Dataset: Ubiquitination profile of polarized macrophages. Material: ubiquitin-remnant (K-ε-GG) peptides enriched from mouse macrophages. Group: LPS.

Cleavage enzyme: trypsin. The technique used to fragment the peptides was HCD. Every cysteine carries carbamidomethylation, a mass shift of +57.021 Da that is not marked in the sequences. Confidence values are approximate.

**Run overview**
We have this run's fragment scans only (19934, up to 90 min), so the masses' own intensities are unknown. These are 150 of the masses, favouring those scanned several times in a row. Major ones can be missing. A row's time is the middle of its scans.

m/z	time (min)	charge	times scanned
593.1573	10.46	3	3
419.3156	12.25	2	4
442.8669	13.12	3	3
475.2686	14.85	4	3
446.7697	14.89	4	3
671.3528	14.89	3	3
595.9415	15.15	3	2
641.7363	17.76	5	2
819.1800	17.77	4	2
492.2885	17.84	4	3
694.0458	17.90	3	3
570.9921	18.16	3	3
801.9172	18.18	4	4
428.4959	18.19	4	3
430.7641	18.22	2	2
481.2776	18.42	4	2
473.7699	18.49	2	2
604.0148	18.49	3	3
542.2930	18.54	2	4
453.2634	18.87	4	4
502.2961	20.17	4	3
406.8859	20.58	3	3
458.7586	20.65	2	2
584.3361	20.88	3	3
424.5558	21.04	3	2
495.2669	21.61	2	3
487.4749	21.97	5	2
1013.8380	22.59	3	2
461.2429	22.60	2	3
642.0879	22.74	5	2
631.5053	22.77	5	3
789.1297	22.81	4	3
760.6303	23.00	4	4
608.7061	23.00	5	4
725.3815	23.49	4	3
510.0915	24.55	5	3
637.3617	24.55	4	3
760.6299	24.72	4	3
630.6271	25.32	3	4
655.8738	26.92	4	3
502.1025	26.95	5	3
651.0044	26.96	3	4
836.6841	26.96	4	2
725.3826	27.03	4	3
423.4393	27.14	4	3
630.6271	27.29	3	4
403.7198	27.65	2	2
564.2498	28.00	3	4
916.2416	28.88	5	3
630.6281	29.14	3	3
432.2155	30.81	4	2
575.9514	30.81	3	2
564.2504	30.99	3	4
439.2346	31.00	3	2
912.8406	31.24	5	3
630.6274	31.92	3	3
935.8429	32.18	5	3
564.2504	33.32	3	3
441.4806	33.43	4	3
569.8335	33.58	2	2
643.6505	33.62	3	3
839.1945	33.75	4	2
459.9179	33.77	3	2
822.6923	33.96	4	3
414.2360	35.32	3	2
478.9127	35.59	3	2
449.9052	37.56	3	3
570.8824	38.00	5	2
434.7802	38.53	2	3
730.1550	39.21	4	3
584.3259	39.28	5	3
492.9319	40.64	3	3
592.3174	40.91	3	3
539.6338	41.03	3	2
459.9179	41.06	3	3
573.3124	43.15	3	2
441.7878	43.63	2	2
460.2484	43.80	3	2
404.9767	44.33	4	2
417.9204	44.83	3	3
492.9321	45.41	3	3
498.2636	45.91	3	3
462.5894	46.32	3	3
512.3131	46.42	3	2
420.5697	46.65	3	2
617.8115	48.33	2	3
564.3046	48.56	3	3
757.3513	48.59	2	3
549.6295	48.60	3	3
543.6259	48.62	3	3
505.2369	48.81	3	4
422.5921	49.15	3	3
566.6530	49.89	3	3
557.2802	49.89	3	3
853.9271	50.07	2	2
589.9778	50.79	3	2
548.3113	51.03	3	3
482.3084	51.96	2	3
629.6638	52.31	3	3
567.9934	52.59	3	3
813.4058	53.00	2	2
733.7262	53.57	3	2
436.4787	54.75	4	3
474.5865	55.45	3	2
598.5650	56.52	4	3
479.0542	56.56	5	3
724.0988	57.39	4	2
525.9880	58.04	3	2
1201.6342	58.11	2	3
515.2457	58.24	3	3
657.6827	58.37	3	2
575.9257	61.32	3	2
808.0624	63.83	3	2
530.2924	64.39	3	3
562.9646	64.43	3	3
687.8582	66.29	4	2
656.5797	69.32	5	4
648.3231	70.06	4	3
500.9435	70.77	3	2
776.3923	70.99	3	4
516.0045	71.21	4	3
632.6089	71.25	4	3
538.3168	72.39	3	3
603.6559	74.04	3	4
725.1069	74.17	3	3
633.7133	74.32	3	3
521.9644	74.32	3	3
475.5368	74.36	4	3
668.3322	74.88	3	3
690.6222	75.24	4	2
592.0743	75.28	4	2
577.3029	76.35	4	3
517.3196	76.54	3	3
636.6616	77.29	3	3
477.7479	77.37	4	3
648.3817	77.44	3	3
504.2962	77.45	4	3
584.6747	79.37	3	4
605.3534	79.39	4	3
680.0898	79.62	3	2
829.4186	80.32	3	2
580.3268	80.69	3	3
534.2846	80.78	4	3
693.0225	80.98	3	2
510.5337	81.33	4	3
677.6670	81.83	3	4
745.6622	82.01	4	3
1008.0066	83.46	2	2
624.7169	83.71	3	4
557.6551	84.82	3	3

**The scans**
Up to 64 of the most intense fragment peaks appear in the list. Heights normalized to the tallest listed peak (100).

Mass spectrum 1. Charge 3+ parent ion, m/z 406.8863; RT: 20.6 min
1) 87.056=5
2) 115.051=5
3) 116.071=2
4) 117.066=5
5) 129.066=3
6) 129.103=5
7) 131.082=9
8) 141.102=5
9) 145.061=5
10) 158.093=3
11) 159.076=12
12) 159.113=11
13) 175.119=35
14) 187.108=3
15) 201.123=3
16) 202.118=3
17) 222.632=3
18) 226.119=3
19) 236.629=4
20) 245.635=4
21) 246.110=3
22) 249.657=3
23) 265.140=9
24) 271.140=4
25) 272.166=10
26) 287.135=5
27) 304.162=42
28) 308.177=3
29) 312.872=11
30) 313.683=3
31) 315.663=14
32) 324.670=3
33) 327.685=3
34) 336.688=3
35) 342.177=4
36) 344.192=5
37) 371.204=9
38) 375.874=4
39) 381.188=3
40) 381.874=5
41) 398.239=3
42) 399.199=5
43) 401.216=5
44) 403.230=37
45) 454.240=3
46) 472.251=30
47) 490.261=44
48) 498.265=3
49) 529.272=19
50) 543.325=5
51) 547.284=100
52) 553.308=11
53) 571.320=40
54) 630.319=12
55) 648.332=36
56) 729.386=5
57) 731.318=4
Peak assignments:
175.119	y1
304.162	y2
403.230	y3
202.118	y3++
490.261	y4
245.635	y4++
547.284	y5
648.332	y6
324.670	y6++
344.192	b2
401.216	b3
472.251	b4
236.629	b4++
571.320	b5
336.688	b6++
729.386	b7
158.093	y1-NH3
287.135	y2-NH3
529.272	y5-H2O
265.140	y5-H2O++
630.319	y6-H2O
315.663	y6-H2O++
454.240	b4-H2O
553.308	b5-H2O
327.685	b6-H2O++
543.325	a5
117.066	int(GS-CO)
129.066	int(GA)
131.082	int(TG-CO)
145.061	int(GS)
159.076	int(TG)
159.113	int(SV-CO)
187.108	int(SV)
201.123	int(VT)
246.110	int(TGS)
371.204	int(K(gg)GA)
Match: TK(gg)GAVTGSVER (confidence 0.98)
Protein: Perilipin-2 (Plin2, P43883)

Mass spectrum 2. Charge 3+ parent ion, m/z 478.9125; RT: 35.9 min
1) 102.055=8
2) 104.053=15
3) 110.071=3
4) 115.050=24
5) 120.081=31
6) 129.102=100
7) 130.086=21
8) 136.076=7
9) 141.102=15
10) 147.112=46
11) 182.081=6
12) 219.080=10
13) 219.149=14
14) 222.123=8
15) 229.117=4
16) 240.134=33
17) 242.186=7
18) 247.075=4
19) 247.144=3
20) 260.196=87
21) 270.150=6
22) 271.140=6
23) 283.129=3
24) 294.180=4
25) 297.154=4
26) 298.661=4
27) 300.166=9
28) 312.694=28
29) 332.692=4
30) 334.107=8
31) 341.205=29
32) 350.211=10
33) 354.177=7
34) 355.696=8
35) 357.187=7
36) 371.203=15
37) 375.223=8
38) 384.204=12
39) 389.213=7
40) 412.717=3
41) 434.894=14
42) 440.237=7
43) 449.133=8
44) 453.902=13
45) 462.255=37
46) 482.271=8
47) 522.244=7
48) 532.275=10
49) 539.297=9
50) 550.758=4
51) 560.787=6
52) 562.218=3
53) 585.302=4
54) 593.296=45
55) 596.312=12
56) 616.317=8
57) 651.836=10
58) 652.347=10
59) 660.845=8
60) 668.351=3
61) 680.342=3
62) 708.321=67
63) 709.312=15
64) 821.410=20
Peak assignments:
147.112	y1
260.196	y2
375.223	y3
462.255	y4
593.296	y5
297.154	y5++
708.321	y6
821.410	y7
532.275	y8++
560.787	y9++
129.102	y1-H2O
130.086	y1-NH3
242.186	y2-H2O
240.134	b2-H2O
354.177	b4-H2O
596.312	b5-H2O
298.661	b5-H2O++
355.696	b6-NH3++
412.717	b7-H2O++
522.244	b9-NH3++
102.055	a1
115.050	int(GG)
219.080	int(MS)
229.117	int(LD)
247.075	int(DM)
300.166	int(GK(gg))
334.107	int(DMS)
357.187	int(GGK(gg))
449.133	int(DMSD)
104.053	immonium M
Match: EKGGK(gg)LDMSDLK (confidence 0.90); alternatively EK(gg)GGKLDMSDLK (confidence 0.05)
Protein: Stearoyl-CoA desaturase 2 (Scd2, P13011) (or a close relative)

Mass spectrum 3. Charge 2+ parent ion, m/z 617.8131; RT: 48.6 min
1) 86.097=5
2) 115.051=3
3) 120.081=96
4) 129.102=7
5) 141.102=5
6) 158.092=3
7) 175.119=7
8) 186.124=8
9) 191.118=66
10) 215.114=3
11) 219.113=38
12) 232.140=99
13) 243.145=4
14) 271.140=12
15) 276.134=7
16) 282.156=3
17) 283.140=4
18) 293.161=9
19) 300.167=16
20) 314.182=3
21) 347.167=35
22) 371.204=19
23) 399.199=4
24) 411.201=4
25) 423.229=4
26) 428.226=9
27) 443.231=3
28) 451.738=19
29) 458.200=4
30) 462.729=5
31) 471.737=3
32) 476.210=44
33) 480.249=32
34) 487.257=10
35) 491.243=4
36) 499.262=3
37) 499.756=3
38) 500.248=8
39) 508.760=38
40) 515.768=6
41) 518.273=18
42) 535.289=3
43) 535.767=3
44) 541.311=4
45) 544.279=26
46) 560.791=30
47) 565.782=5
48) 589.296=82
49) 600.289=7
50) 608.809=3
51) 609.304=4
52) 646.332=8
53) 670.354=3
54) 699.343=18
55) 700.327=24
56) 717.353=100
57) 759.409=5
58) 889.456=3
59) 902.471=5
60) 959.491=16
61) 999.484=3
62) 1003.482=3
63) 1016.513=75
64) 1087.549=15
Peak assignments:
175.119	y1
232.140	y2
347.167	y3
476.210	y4
589.296	y5
717.353	y6
959.491	y7
480.249	y7++
1016.513	y8
508.760	y8++
1087.549	y9
544.279	y9++
219.113	b2
276.134	b3
518.273	b4
646.332	b5
759.409	b6
1003.482	b8
158.092	y1-NH3
215.114	y2-NH3
458.200	y4-H2O
699.343	y6-H2O
700.327	y6-NH3
471.737	y7-NH3++
999.484	y8-NH3
499.756	y8-H2O++
500.248	y8-NH3++
535.767	y9-NH3++
371.204	b6-H2O++
191.118	a2
608.809	precursor-H2O++
609.304	precursor-NH3++
300.167	int(GK(gg))
428.226	int(GK(gg)Q)
499.262	int(AGK(gg)Q)
541.311	int(GK(gg)QL)
86.097	immonium L/I
120.081	immonium F
Match: FAGK(gg)QLEDGR (confidence 0.99)
Protein: Polyubiquitin-C (Ubc, P0CG50) (or a close relative)

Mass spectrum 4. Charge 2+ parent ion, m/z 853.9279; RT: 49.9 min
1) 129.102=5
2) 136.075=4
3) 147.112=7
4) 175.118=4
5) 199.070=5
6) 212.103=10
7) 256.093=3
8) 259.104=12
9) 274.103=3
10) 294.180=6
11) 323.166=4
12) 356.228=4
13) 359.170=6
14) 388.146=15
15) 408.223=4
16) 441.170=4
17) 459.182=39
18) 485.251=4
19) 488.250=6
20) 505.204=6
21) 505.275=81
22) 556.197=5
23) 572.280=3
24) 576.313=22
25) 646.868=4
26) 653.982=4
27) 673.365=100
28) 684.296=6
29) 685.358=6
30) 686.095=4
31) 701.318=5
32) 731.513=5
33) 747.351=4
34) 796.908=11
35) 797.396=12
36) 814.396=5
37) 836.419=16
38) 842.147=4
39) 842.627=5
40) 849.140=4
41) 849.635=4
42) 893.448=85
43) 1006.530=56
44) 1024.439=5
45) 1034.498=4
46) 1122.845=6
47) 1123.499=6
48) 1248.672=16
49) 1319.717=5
Peak assignments:
147.112	y1
294.180	y2
408.223	y3
505.275	y4
576.313	y5
673.365	y6
893.448	y8
1006.530	y9
1248.672	y10
1319.717	y11
274.103	b3
388.146	b4
459.182	b5
701.318	b6
814.396	b7
129.102	y1-H2O
488.250	y4-NH3
199.070	b2-H2O
256.093	b3-H2O
441.170	b5-H2O
684.296	b6-NH3
212.103	int(PN)
259.104	int(SGN)
356.228	int(K(gg)I)
359.170	int(PNF)
136.075	immonium Y
Match: (ac)-SSGNAK(gg)IGYPAPNFK (confidence 0.99)
Protein: Peroxiredoxin-1 (Prdx1, P35700)

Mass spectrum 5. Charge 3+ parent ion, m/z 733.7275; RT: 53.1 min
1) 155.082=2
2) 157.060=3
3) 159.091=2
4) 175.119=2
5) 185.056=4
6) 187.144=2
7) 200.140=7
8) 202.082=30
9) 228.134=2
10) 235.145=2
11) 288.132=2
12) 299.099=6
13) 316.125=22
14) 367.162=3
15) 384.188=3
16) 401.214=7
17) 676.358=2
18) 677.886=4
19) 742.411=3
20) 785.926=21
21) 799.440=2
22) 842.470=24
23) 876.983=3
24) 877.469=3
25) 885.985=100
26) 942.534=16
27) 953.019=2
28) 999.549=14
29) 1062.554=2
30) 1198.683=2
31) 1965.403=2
Peak assignments:
175.119	y1
676.358	y4
677.886	y10++
742.411	y11++
785.926	y12++
842.470	y13++
885.985	y14++
942.534	y15++
999.549	y16++
202.082	b2
316.125	b3
876.983	y14-H2O++
877.469	y14-NH3++
185.056	b2-NH3
299.099	b3-NH3
288.132	a3
200.140	int(NI-CO)
228.134	int(NI)
Match: SNNISISERPVNVLQK(gg)MR (confidence 0.99)
Protein: Tubulin-specific chaperone E (Tbce, Q8CIV8)

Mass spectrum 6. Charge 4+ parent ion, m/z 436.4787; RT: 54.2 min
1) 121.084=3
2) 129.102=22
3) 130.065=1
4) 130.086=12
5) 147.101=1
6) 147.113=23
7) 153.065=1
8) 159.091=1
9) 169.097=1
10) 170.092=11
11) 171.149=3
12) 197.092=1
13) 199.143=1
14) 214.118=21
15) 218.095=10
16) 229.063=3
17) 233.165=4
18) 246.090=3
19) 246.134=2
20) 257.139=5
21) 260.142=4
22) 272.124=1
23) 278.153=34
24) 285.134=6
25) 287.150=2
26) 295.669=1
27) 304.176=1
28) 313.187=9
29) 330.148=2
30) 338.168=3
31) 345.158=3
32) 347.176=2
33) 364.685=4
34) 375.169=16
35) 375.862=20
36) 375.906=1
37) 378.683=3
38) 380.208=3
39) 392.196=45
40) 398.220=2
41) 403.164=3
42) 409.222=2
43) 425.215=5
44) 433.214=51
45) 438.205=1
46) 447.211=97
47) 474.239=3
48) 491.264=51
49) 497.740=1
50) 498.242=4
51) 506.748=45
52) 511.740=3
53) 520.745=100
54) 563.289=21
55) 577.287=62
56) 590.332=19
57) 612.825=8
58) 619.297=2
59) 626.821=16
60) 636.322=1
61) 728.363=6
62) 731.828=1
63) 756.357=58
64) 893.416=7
Peak assignments:
147.113	y1
278.153	y2
392.196	y3
491.264	y4
246.134	y4++
590.332	y5
295.669	y5++
304.176	b2
433.214	b3
619.297	b4
756.357	b5
378.683	b5++
893.416	b6
447.211	b6++
520.745	b7++
577.287	b8++
626.821	b9++
129.102	y1-H2O
130.086	y1-NH3
260.142	y2-H2O
375.169	y3-NH3
474.239	y4-NH3
287.150	b2-NH3
438.205	b6-H2O++
511.740	b7-H2O++
728.363	a5
171.149	int(VV-CO)
199.143	int(VV)
214.118	int(VN)
218.095	int(NM-CO)
246.090	int(NM)
257.139	int(HF-CO)
285.134	int(HF)
313.187	int(VVN)
345.158	int(VNM)
398.220	int(HFL)
159.091	immonium W
Match: FREWHHFLVVNMK (confidence 0.99)
Protein: Phosphatidylethanolamine-binding protein 1 (Pebp1, P70296)

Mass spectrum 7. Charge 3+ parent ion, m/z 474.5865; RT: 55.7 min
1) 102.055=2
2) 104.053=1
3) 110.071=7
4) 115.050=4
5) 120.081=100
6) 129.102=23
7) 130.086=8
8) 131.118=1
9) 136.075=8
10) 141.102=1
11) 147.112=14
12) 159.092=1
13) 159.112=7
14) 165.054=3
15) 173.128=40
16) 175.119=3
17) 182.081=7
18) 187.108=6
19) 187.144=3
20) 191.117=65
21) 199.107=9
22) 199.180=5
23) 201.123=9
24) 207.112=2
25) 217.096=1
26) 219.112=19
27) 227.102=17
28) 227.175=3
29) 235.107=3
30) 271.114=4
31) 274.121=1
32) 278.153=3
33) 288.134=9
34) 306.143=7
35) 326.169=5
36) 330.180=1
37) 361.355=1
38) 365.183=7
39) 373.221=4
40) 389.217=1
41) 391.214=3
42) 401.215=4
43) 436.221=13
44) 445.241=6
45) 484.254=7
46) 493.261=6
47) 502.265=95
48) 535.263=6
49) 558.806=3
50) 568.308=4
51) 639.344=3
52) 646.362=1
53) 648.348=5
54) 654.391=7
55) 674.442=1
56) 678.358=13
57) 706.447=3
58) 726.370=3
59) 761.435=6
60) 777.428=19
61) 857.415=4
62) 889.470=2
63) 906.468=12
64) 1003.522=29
Peak assignments:
147.112	y1
278.153	y2
365.183	y3
436.221	y4
678.358	y5
777.428	y6
389.217	y6++
906.468	y7
1003.522	y8
502.265	y8++
558.806	y9++
219.112	b2
306.143	b3
129.102	y1-H2O
130.086	y1-NH3
493.261	y8-H2O++
288.134	b3-H2O
401.215	b4-H2O
191.117	a2
173.128	int(SL-CO)
199.107	int(PE-CO)
201.123	int(SL)
207.112	int(FS-CO)
217.096	int(FS-H2O)
227.102	int(PE)
235.107	int(FS)
326.169	int(PEV)
445.241	int(FSLP)
568.308	int(PEVK(gg))
639.344	int(PEVK(gg)A)
102.055	immonium E
104.053	immonium M
120.081	immonium F
Match: AFSLPEVK(gg)ASMK (confidence 0.99)
Protein: Interferon activated gene 207 (Ifi207, E9Q3L4)

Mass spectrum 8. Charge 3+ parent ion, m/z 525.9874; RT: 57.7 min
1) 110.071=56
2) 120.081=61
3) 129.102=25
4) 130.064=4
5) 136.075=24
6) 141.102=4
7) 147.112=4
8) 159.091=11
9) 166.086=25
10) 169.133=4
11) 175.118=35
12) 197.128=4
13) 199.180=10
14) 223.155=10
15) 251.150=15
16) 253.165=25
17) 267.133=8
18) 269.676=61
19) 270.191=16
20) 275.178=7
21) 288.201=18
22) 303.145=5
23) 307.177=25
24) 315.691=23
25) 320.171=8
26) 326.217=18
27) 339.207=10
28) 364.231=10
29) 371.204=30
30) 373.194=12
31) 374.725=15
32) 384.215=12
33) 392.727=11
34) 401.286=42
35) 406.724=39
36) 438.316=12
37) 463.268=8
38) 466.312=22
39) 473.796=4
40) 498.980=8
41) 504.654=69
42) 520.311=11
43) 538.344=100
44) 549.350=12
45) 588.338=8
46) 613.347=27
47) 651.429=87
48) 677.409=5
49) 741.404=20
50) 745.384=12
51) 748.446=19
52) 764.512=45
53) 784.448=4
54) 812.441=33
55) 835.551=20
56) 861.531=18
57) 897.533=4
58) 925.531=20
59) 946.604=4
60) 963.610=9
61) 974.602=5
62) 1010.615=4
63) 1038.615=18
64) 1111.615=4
Peak assignments:
175.118	y1
288.201	y2
401.286	y3
538.344	y4
269.676	y4++
651.429	y5
326.217	y5++
764.512	y6
835.551	y7
963.610	y8
270.191	b2
466.312	b4
613.347	b5
307.177	b5++
741.404	b6
371.204	b6++
812.441	b7
406.724	b7++
925.531	b8
463.268	b8++
1038.615	b9
588.338	b10++
473.796	y8-NH3++
253.165	b2-NH3
549.350	b5-CH4SO
677.409	b6-CH4SO
748.446	b7-CH4SO
861.531	b8-CH4SO
438.316	a4
784.448	a7
897.533	a8
1010.615	a9
504.654	precursor-CH4SO+++
520.311	precursor-NH3+++
169.133	int(PV-CO)
197.128	int(PV)
223.155	int(LH-CO)
251.150	int(LH)
364.231	int(LLH)
110.071	immonium H
Match: IRPVM(ox)QALLHIIR (confidence 0.99)
Protein: Importin-7 (Ipo7, Q9EPL8)

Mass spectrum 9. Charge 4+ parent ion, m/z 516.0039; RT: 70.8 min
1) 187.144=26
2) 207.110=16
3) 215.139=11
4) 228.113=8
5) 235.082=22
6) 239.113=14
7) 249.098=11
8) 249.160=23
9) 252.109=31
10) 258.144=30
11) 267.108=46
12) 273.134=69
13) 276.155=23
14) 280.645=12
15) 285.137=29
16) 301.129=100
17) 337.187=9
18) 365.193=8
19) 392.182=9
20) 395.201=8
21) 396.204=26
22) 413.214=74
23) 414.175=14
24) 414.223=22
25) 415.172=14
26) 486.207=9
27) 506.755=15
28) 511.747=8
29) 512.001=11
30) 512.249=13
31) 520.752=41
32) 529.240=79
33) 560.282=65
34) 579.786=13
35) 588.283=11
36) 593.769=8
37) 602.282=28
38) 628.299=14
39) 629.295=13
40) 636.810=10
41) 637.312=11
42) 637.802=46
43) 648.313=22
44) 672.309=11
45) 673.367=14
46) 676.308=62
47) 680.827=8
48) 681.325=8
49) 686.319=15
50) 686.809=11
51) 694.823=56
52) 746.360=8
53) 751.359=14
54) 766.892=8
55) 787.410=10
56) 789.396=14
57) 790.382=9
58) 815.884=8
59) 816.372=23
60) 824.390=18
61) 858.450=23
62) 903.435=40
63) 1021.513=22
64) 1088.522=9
Peak assignments:
276.155	y2
413.214	y3
207.110	y3++
560.282	y4
280.645	y4++
673.367	y5
337.187	y5++
787.410	y6
858.450	y7
1021.513	y8
579.786	y9++
636.810	y10++
766.892	y12++
301.129	b2
529.240	b4
676.308	b5
789.396	b6
395.201	b6++
903.435	b7
520.752	b8++
602.282	b9++
637.802	b10++
694.823	b11++
751.359	b12++
258.144	y2-H2O
628.299	y10-NH3++
396.204	b3-H2O
593.769	b9-NH3++
629.295	b10-NH3++
273.134	a2
648.313	a5
511.747	precursor-NH3++++
239.113	int(HE-CO)
249.098	int(HE-H2O)
252.109	int(NH)
267.108	int(HE)
285.137	int(FH)
365.193	int(INH)
392.182	int(YLD)
414.175	int(FHE)
415.172	int(NHY)
486.207	int(NHYA)
512.001	precursor-NH3++++ 13C
512.249	precursor-NH3++++ 13C2
637.312	y10++ 13C
Match: HYLDFINHYANLFHEK (confidence 0.99)
Protein: Cytoplasmic dynein 1 heavy chain 1 (Dync1h1, Q9JHU4)

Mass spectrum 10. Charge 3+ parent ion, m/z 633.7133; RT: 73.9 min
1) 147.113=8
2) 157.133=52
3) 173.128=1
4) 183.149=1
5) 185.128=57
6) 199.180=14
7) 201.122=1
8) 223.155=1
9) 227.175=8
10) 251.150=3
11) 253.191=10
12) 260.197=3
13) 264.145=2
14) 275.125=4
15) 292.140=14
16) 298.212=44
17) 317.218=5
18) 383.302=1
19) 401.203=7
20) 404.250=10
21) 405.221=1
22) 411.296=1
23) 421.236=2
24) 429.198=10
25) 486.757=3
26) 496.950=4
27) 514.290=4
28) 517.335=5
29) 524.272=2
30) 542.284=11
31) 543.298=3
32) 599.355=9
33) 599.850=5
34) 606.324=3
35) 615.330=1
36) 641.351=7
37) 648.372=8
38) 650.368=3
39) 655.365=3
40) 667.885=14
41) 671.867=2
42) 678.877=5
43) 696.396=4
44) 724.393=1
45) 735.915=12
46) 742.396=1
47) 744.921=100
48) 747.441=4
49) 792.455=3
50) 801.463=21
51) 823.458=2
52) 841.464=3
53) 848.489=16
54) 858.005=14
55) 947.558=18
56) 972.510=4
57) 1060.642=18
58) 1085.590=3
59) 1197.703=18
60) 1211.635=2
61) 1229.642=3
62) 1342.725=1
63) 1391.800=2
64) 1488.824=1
Peak assignments:
147.113	y1
260.197	y2
317.218	y3
404.250	y4
517.335	y5
648.372	y6
747.441	y7
848.489	y8
947.558	y9
1060.642	y10
1197.703	y11
599.355	y11++
667.885	y12++
696.396	y13++
1488.824	y14
744.921	y14++
801.463	y15++
858.005	y16++
185.128	b2
298.212	b3
411.296	b4
735.915	y14-H2O++
792.455	y15-H2O++
157.133	a2
383.302	a4
173.128	int(VT-CO)
199.180	int(LL-CO)
201.122	int(VT)
223.155	int(HL-CO)
227.175	int(LL)
251.150	int(HL)
275.125	int(HH)
292.140	int(PGH)
405.221	int(LPGH)
429.198	int(PGHH)
542.284	int(PGHHL)
641.351	int(PGHHLV)
Match: ALLLPGHHLVTVMLSGIK (confidence 0.99)
Protein: Staphylococcal nuclease domain-containing protein 1 (Snd1, Q78PY7)

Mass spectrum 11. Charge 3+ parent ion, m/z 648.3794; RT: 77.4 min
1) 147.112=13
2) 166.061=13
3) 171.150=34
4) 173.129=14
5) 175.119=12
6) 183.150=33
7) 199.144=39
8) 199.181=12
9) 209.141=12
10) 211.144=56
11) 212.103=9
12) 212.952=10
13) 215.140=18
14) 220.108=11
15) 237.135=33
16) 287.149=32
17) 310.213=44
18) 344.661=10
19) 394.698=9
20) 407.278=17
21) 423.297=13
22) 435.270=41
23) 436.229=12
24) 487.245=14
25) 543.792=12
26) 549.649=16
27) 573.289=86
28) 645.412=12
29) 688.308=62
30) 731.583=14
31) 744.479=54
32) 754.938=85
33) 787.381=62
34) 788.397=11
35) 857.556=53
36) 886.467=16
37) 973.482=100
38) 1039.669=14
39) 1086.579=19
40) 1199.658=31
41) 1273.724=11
Peak assignments:
175.119	y1
436.229	y3
573.289	y4
287.149	y4++
688.308	y5
344.661	y5++
787.381	y6
886.467	y7
973.482	y8
487.245	y8++
1086.579	y9
543.792	y9++
1199.658	y10
754.938	y13++
199.144	b2
435.270	b4
645.412	b6
744.479	b7
857.556	b8
1039.669	b10-H2O
171.150	a2
407.278	a4
183.150	int(PL-CO)
209.141	int(VH-CO)
211.144	int(PL)
237.135	int(VH)
310.213	int(PLV)
423.297	int(PLVL)
Match: VVVHPLVLLSVVDHFNR (confidence 0.99)
Protein: 26S proteasome non-ATPase regulatory subunit 7 (Psmd7, P26516)

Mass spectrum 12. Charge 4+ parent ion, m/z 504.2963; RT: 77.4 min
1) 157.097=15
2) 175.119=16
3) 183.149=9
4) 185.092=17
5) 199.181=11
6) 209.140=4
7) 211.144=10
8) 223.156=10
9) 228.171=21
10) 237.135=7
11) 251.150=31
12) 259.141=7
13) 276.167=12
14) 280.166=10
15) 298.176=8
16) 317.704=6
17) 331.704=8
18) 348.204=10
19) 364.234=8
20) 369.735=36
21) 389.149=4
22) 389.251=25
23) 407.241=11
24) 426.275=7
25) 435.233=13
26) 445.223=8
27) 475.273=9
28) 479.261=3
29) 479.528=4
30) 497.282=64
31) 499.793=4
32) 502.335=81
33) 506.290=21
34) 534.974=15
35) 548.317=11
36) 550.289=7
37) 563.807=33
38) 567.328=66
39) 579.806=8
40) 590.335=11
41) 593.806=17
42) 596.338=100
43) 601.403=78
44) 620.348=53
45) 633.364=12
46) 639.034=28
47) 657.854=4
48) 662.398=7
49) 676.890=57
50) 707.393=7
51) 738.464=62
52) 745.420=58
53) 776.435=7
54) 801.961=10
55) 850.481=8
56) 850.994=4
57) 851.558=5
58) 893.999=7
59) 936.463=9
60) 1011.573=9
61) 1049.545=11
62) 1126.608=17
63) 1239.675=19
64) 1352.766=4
Peak assignments:
175.119	y1
276.167	y2
389.251	y3
502.335	y4
601.403	y5
738.464	y6
369.735	y6++
426.275	y7++
1011.573	y8
506.290	y8++
1126.608	y9
563.807	y9++
620.348	y10++
1352.766	y11
676.890	y11++
745.420	y12++
497.282	y12+++
801.961	y13++
534.974	y13+++
850.481	y14++
567.328	y14+++
893.999	y15++
596.338	y15+++
639.034	y16+++
479.528	y16++++
228.171	b2
662.398	b6
331.704	b6++
707.393	b12++
259.141	y2-NH3
211.144	b2-NH3
298.176	b3-NH3
499.793	precursor-H2O++++
157.097	int(SP-CO)
185.092	int(SP)
209.140	int(HV-CO)
223.156	int(LH-CO)
237.135	int(HV)
251.150	int(LH)
348.204	int(PLH)
364.234	int(LHL)
389.149	int(LDC)
435.233	int(SPLH)
479.261	int(HLLD)
Match: VKSPLHLLDCIHVLLTR (confidence 0.99)
Protein: Nuclear pore complex protein Nup155 (Nup155, Q99P88)

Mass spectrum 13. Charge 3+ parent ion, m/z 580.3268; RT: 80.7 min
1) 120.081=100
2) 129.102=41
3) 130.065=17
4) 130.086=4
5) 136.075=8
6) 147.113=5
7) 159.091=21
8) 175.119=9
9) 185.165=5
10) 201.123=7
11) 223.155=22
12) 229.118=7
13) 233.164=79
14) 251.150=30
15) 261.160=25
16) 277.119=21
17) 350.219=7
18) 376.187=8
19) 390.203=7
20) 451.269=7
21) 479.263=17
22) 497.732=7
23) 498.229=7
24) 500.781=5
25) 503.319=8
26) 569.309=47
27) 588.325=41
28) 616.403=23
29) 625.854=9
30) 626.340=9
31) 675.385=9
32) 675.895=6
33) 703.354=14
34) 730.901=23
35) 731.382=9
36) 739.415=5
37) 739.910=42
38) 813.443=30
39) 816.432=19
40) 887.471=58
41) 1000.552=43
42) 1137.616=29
Peak assignments:
175.119	y1
451.269	y3
588.325	y4
703.354	y5
816.432	y6
887.471	y7
1000.552	y8
500.781	y8++
1137.616	y9
569.309	y9++
625.854	y10++
675.385	y11++
739.910	y12++
813.443	y13++
261.160	b2
390.203	b3
739.415	b6
730.901	y12-H2O++
233.164	a2
201.123	int(EV-CO)
223.155	int(IH-CO)
229.118	int(EV)
251.150	int(IH)
277.119	int(FE)
350.219	int(VIH)
376.187	int(FEV)
479.263	int(EVIH)
120.081	immonium F
136.075	immonium Y
Match: LFEVIHLALDHYLR (confidence 0.99)
Protein: URB2 ribosome biogenesis 2 homolog (S. cerevisiae) (Urb2, E9Q7L1)

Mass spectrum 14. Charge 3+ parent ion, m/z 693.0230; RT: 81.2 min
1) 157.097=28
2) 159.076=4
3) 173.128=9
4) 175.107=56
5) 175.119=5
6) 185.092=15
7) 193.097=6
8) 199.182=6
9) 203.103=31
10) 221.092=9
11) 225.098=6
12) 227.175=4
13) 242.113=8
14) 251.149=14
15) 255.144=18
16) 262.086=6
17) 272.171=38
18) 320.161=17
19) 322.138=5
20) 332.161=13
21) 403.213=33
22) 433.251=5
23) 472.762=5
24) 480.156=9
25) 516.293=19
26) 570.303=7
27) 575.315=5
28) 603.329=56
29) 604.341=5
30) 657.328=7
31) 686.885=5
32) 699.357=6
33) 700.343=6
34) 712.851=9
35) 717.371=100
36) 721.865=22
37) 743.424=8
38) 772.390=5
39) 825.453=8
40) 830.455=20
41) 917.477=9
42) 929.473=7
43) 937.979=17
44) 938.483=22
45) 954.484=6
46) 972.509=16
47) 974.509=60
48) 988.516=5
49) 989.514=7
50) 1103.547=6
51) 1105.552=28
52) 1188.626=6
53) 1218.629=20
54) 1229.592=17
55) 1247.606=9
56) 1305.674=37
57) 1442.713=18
Peak assignments:
175.119	y1
272.171	y2
403.213	y3
516.293	y4
603.329	y5
717.371	y6
830.455	y7
917.477	y8
974.509	y9
1105.552	y10
1218.629	y11
1305.674	y12
1442.713	y13
721.865	y13++
937.979	y17++
988.516	y18++
203.103	b2
772.390	b7
972.509	b9
1103.547	b10
1247.606	b12
255.144	y2-NH3
699.357	y6-H2O
700.343	y6-NH3
712.851	y13-H2O++
929.473	y17-NH3++
185.092	b2-H2O
242.113	b3-H2O
1229.592	b12-H2O
175.107	a2
159.076	int(TG)
193.097	int(GY-CO)
221.092	int(GY)
225.098	int(HS)
251.149	int(IH)
320.161	int(GYV)
322.138	int(TGY)
332.161	int(SLM)
938.483	y17++ 13C
Match: TTGYVIHSLMGSINSIMPR (confidence 0.99)
Protein: Very-long-chain 3-oxoacyl-CoA reductase (Hsd17b12, O70503)

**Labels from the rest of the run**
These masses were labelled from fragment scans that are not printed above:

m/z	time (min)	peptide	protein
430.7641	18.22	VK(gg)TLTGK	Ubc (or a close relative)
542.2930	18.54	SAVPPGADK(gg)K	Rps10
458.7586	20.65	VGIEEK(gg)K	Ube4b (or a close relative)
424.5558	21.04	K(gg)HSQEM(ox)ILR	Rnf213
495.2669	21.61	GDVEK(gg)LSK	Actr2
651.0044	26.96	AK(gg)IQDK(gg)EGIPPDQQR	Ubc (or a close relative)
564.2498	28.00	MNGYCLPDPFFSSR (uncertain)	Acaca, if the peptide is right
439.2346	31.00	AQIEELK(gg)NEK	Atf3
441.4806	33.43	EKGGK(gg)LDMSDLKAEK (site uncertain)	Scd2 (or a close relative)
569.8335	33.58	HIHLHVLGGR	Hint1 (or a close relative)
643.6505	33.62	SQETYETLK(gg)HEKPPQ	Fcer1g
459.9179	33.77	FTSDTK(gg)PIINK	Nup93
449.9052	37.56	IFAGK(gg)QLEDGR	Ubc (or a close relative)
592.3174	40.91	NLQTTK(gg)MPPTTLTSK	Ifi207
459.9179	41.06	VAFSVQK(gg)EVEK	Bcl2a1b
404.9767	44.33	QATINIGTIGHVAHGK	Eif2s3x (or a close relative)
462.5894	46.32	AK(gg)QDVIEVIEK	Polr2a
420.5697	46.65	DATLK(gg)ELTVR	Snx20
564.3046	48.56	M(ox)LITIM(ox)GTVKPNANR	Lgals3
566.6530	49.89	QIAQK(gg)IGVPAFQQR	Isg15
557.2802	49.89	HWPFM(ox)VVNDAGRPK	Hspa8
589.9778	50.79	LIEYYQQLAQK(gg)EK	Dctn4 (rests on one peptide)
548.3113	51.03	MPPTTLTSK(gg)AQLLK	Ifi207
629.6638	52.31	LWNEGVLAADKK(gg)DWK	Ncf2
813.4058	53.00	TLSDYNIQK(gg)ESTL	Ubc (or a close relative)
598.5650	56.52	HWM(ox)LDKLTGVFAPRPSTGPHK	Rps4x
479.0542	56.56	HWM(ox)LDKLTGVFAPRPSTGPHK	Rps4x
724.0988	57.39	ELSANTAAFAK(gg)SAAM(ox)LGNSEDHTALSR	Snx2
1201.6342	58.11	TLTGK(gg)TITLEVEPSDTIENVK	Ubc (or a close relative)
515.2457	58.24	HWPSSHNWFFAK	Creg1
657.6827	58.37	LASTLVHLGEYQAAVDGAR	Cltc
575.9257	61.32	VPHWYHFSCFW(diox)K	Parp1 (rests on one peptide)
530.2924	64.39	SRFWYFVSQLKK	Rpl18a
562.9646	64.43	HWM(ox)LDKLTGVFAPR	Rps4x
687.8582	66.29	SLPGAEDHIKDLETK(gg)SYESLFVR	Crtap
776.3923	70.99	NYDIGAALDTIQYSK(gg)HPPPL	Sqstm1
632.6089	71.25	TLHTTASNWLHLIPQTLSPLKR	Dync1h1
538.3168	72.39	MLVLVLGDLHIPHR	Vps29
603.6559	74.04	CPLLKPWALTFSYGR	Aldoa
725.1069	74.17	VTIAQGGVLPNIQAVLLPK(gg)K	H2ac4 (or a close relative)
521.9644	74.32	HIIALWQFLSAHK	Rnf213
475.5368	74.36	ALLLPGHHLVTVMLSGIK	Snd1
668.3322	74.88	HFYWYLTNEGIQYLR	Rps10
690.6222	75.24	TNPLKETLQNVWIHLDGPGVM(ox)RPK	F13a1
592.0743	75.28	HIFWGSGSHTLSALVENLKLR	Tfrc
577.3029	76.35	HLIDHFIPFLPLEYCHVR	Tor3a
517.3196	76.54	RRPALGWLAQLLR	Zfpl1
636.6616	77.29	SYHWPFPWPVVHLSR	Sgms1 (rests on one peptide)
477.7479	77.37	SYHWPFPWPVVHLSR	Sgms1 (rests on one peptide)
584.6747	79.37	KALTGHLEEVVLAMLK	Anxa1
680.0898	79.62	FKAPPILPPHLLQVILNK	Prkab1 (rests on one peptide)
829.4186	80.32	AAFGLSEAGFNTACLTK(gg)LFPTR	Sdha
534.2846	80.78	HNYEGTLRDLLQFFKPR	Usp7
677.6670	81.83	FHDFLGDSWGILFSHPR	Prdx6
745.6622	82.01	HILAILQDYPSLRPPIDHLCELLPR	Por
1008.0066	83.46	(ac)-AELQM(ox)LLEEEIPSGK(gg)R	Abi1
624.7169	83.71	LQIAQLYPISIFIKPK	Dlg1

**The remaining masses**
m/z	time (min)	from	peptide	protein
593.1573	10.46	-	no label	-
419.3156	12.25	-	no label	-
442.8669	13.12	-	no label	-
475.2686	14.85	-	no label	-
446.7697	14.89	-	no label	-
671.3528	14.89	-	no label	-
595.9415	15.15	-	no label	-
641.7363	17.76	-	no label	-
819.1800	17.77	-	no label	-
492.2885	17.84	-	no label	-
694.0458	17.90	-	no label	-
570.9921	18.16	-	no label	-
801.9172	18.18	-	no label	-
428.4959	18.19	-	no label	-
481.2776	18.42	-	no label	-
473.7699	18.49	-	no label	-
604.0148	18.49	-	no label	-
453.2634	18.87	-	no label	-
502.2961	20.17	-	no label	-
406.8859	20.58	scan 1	TK(gg)GAVTGSVER	Plin2
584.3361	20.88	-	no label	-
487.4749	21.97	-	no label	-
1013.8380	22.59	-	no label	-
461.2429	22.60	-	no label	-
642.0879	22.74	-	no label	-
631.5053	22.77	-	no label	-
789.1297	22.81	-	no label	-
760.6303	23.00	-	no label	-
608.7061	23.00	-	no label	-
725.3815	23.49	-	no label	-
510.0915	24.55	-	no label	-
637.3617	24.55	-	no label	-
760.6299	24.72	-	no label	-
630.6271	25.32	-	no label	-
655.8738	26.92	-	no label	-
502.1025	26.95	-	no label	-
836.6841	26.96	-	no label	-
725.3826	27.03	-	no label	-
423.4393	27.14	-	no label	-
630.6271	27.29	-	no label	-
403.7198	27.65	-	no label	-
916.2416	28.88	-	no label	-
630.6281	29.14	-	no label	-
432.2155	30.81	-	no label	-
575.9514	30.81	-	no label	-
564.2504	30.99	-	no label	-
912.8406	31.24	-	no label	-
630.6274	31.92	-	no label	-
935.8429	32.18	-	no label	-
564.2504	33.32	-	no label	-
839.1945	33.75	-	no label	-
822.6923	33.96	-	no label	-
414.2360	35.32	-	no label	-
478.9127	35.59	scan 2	EKGGK(gg)LDMSDLK (site uncertain)	Scd2 (or a close relative)
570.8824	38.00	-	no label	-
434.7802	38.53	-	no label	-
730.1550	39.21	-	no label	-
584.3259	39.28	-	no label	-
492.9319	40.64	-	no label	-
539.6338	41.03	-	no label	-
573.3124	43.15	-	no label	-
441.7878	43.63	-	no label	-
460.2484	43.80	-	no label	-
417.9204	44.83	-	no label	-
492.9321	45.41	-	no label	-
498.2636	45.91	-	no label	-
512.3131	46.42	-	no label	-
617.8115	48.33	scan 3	FAGK(gg)QLEDGR	Ubc (or a close relative)
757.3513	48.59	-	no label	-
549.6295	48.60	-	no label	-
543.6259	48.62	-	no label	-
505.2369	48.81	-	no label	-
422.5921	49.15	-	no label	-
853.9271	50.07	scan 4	(ac)-SSGNAK(gg)IGYPAPNFK	Prdx1
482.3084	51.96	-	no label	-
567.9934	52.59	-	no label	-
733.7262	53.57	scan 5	SNNISISERPVNVLQK(gg)MR	Tbce
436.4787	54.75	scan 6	FREWHHFLVVNMK	Pebp1
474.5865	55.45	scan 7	AFSLPEVK(gg)ASMK	Ifi207
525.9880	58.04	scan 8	IRPVM(ox)QALLHIIR	Ipo7
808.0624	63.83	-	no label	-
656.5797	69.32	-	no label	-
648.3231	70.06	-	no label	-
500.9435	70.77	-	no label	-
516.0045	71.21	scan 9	HYLDFINHYANLFHEK	Dync1h1
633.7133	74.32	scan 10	ALLLPGHHLVTVMLSGIK	Snd1
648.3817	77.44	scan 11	VVVHPLVLLSVVDHFNR	Psmd7
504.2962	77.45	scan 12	VKSPLHLLDCIHVLLTR	Nup155
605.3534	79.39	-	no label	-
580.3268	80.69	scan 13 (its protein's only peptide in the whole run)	LFEVIHLALDHYLR	Urb2 (rests on one peptide)
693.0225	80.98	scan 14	TTGYVIHSLMGSINSIMPR	Hsd17b12
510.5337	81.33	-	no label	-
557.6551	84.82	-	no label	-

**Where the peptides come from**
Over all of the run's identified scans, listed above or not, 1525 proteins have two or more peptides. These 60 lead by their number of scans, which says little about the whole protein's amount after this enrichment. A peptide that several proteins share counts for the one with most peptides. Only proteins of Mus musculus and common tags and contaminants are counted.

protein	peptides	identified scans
Polyubiquitin-C (Ubc, P0CG50)	34	265
E3 ubiquitin-protein ligase RNF213 (Rnf213, E9Q555)	150	236
Protein mono-ADP-ribosyltransferase PARP14 (Parp14, Q2EMV9)	82	119
Pyruvate kinase PKM (Pkm, P52480)	39	81
Cytoplasmic dynein 1 heavy chain 1 (Dync1h1, Q9JHU4)	45	80
Actin, cytoplasmic 1 (Actb, P60710)	33	69
S-adenosylmethionine-dependent nucleotide dehydratase RSAD2 (Rsad2, Q8CBB9)	35	65
Sorting nexin-2 (Snx2, Q9CWK8)	36	63
Interferon-induced very large GTPase 1 (Gvin1, Q80SU7)	53	61
Antiviral innate immune response effector IFIT1 (Ifit1, Q64282)	33	52
Tubulin beta-4B chain (Tubb4b, P68372) (or a close relative)	26	50
Proto-oncogene vav (Vav1, P27870)	29	48
Heat shock cognate 71 kDa protein (Hspa8, P63017)	30	47
V-type proton ATPase catalytic subunit A (Atp6v1a, P50516)	23	43
3'-5' exoribonuclease HELZ2 (Helz2, E9QAM5)	31	42
Small ribosomal subunit protein eS4 (Rps4x, P62702)	9	42
Prolow-density lipoprotein receptor-related protein 1 (Lrp1, Q91ZX7)	30	41
Myosin-9 (Myh9, Q8VDD5)	18	41
Neutrophil cytosol factor 2 (Ncf2, O70145)	26	39
Transitional endoplasmic reticulum ATPase (Vcp, Q01853)	26	39
Interferon activated gene 207 (Ifi207, E9Q3L4)	24	39
Tubulin alpha-1A chain (Tuba1a, P68369) (or a close relative)	22	36
Eukaryotic initiation factor 4A-I (Eif4a1, P60843)	18	35
Fructose-bisphosphate aldolase A (Aldoa, P05064)	23	34
Cyclin-dependent kinase 1 (Cdk1, P11440)	21	34
Coagulation factor XIII A chain (F13a1, Q8BH61)	22	33
Staphylococcal nuclease domain-containing protein 1 (Snd1, Q78PY7)	14	33
Transketolase (Tkt, P40142)	27	32
C3H1-type domain-containing protein (Zc3h7a, Q3UBH9)	27	32
Aldo-keto reductase family 1 member A1 (Akr1a1, Q9JII6)	20	32
Nck-associated protein 1-like (Nckap1l, Q8K1X4)	18	32
Sequestosome-1 (Sqstm1, Q64337)	15	32
Perilipin-2 (Plin2, P43883)	14	32
55 kDa erythrocyte membrane protein (Mpp1, P70290)	23	31
E3 ubiquitin-protein ligase DTX3L (Dtx3l, Q3UIR3)	23	31
ATP synthase F(1) complex subunit alpha, mitochondrial (Atp5f1a, Q03265)	23	31
Probable ATP-dependent RNA helicase DDX5 (Ddx5, Q61656)	21	31
Elongation factor 1-alpha 1 (Eef1a1, P10126)	19	31
Catenin delta-1 (Ctnnd1, P30999)	25	30
Vimentin (Vim, P20152)	23	30
Signal transducer and activator of transcription 1 (Stat1, P42225)	22	30
Cathepsin D (Ctsd, P18242)	21	30
NADPH oxidase 2 (Cybb, Q61093)	21	30
Actin-related protein 2/3 complex subunit 1B (Arpc1b, Q9WV32)	18	30
Sarcoplasmic/endoplasmic reticulum calcium ATPase 2 (Atp2a2, O55143)	23	29
Serine/threonine-protein kinase PLK2 (Plk2, P53351)	22	29
Schlafen family member 5 (Slfn5, Q8CBA2)	21	29
Cis-aconitate decarboxylase (Acod1, P54987)	15	29
Cytoplasmic FMR1-interacting protein 1 (Cyfip1, Q7TMB8)	25	28
Ribonuclease inhibitor (Rnh1, Q91VI7)	19	28
Stearoyl-CoA desaturase 2 (Scd2, P13011)	13	28
Ribosomal protein S6 kinase alpha-1 (Rps6ka1, P18653)	23	27
Stabilin-1 (Stab1, Q8R4Y4)	22	27
Endophilin-B1 (Sh3glb1, Q9JK48)	17	27
Heme oxygenase 1 (Hmox1, P14901)	12	27
Annexin A1 (Anxa1, P10107)	12	26
Galectin-3 (Lgals3, P16110)	10	26
L-lactate dehydrogenase A chain (Ldha, P06151)	20	25
Glyceraldehyde-3-phosphate dehydrogenase (Gapdh, P16858)	17	25
Transmembrane glycoprotein NMB (Gpnmb, Q99P91)	17	25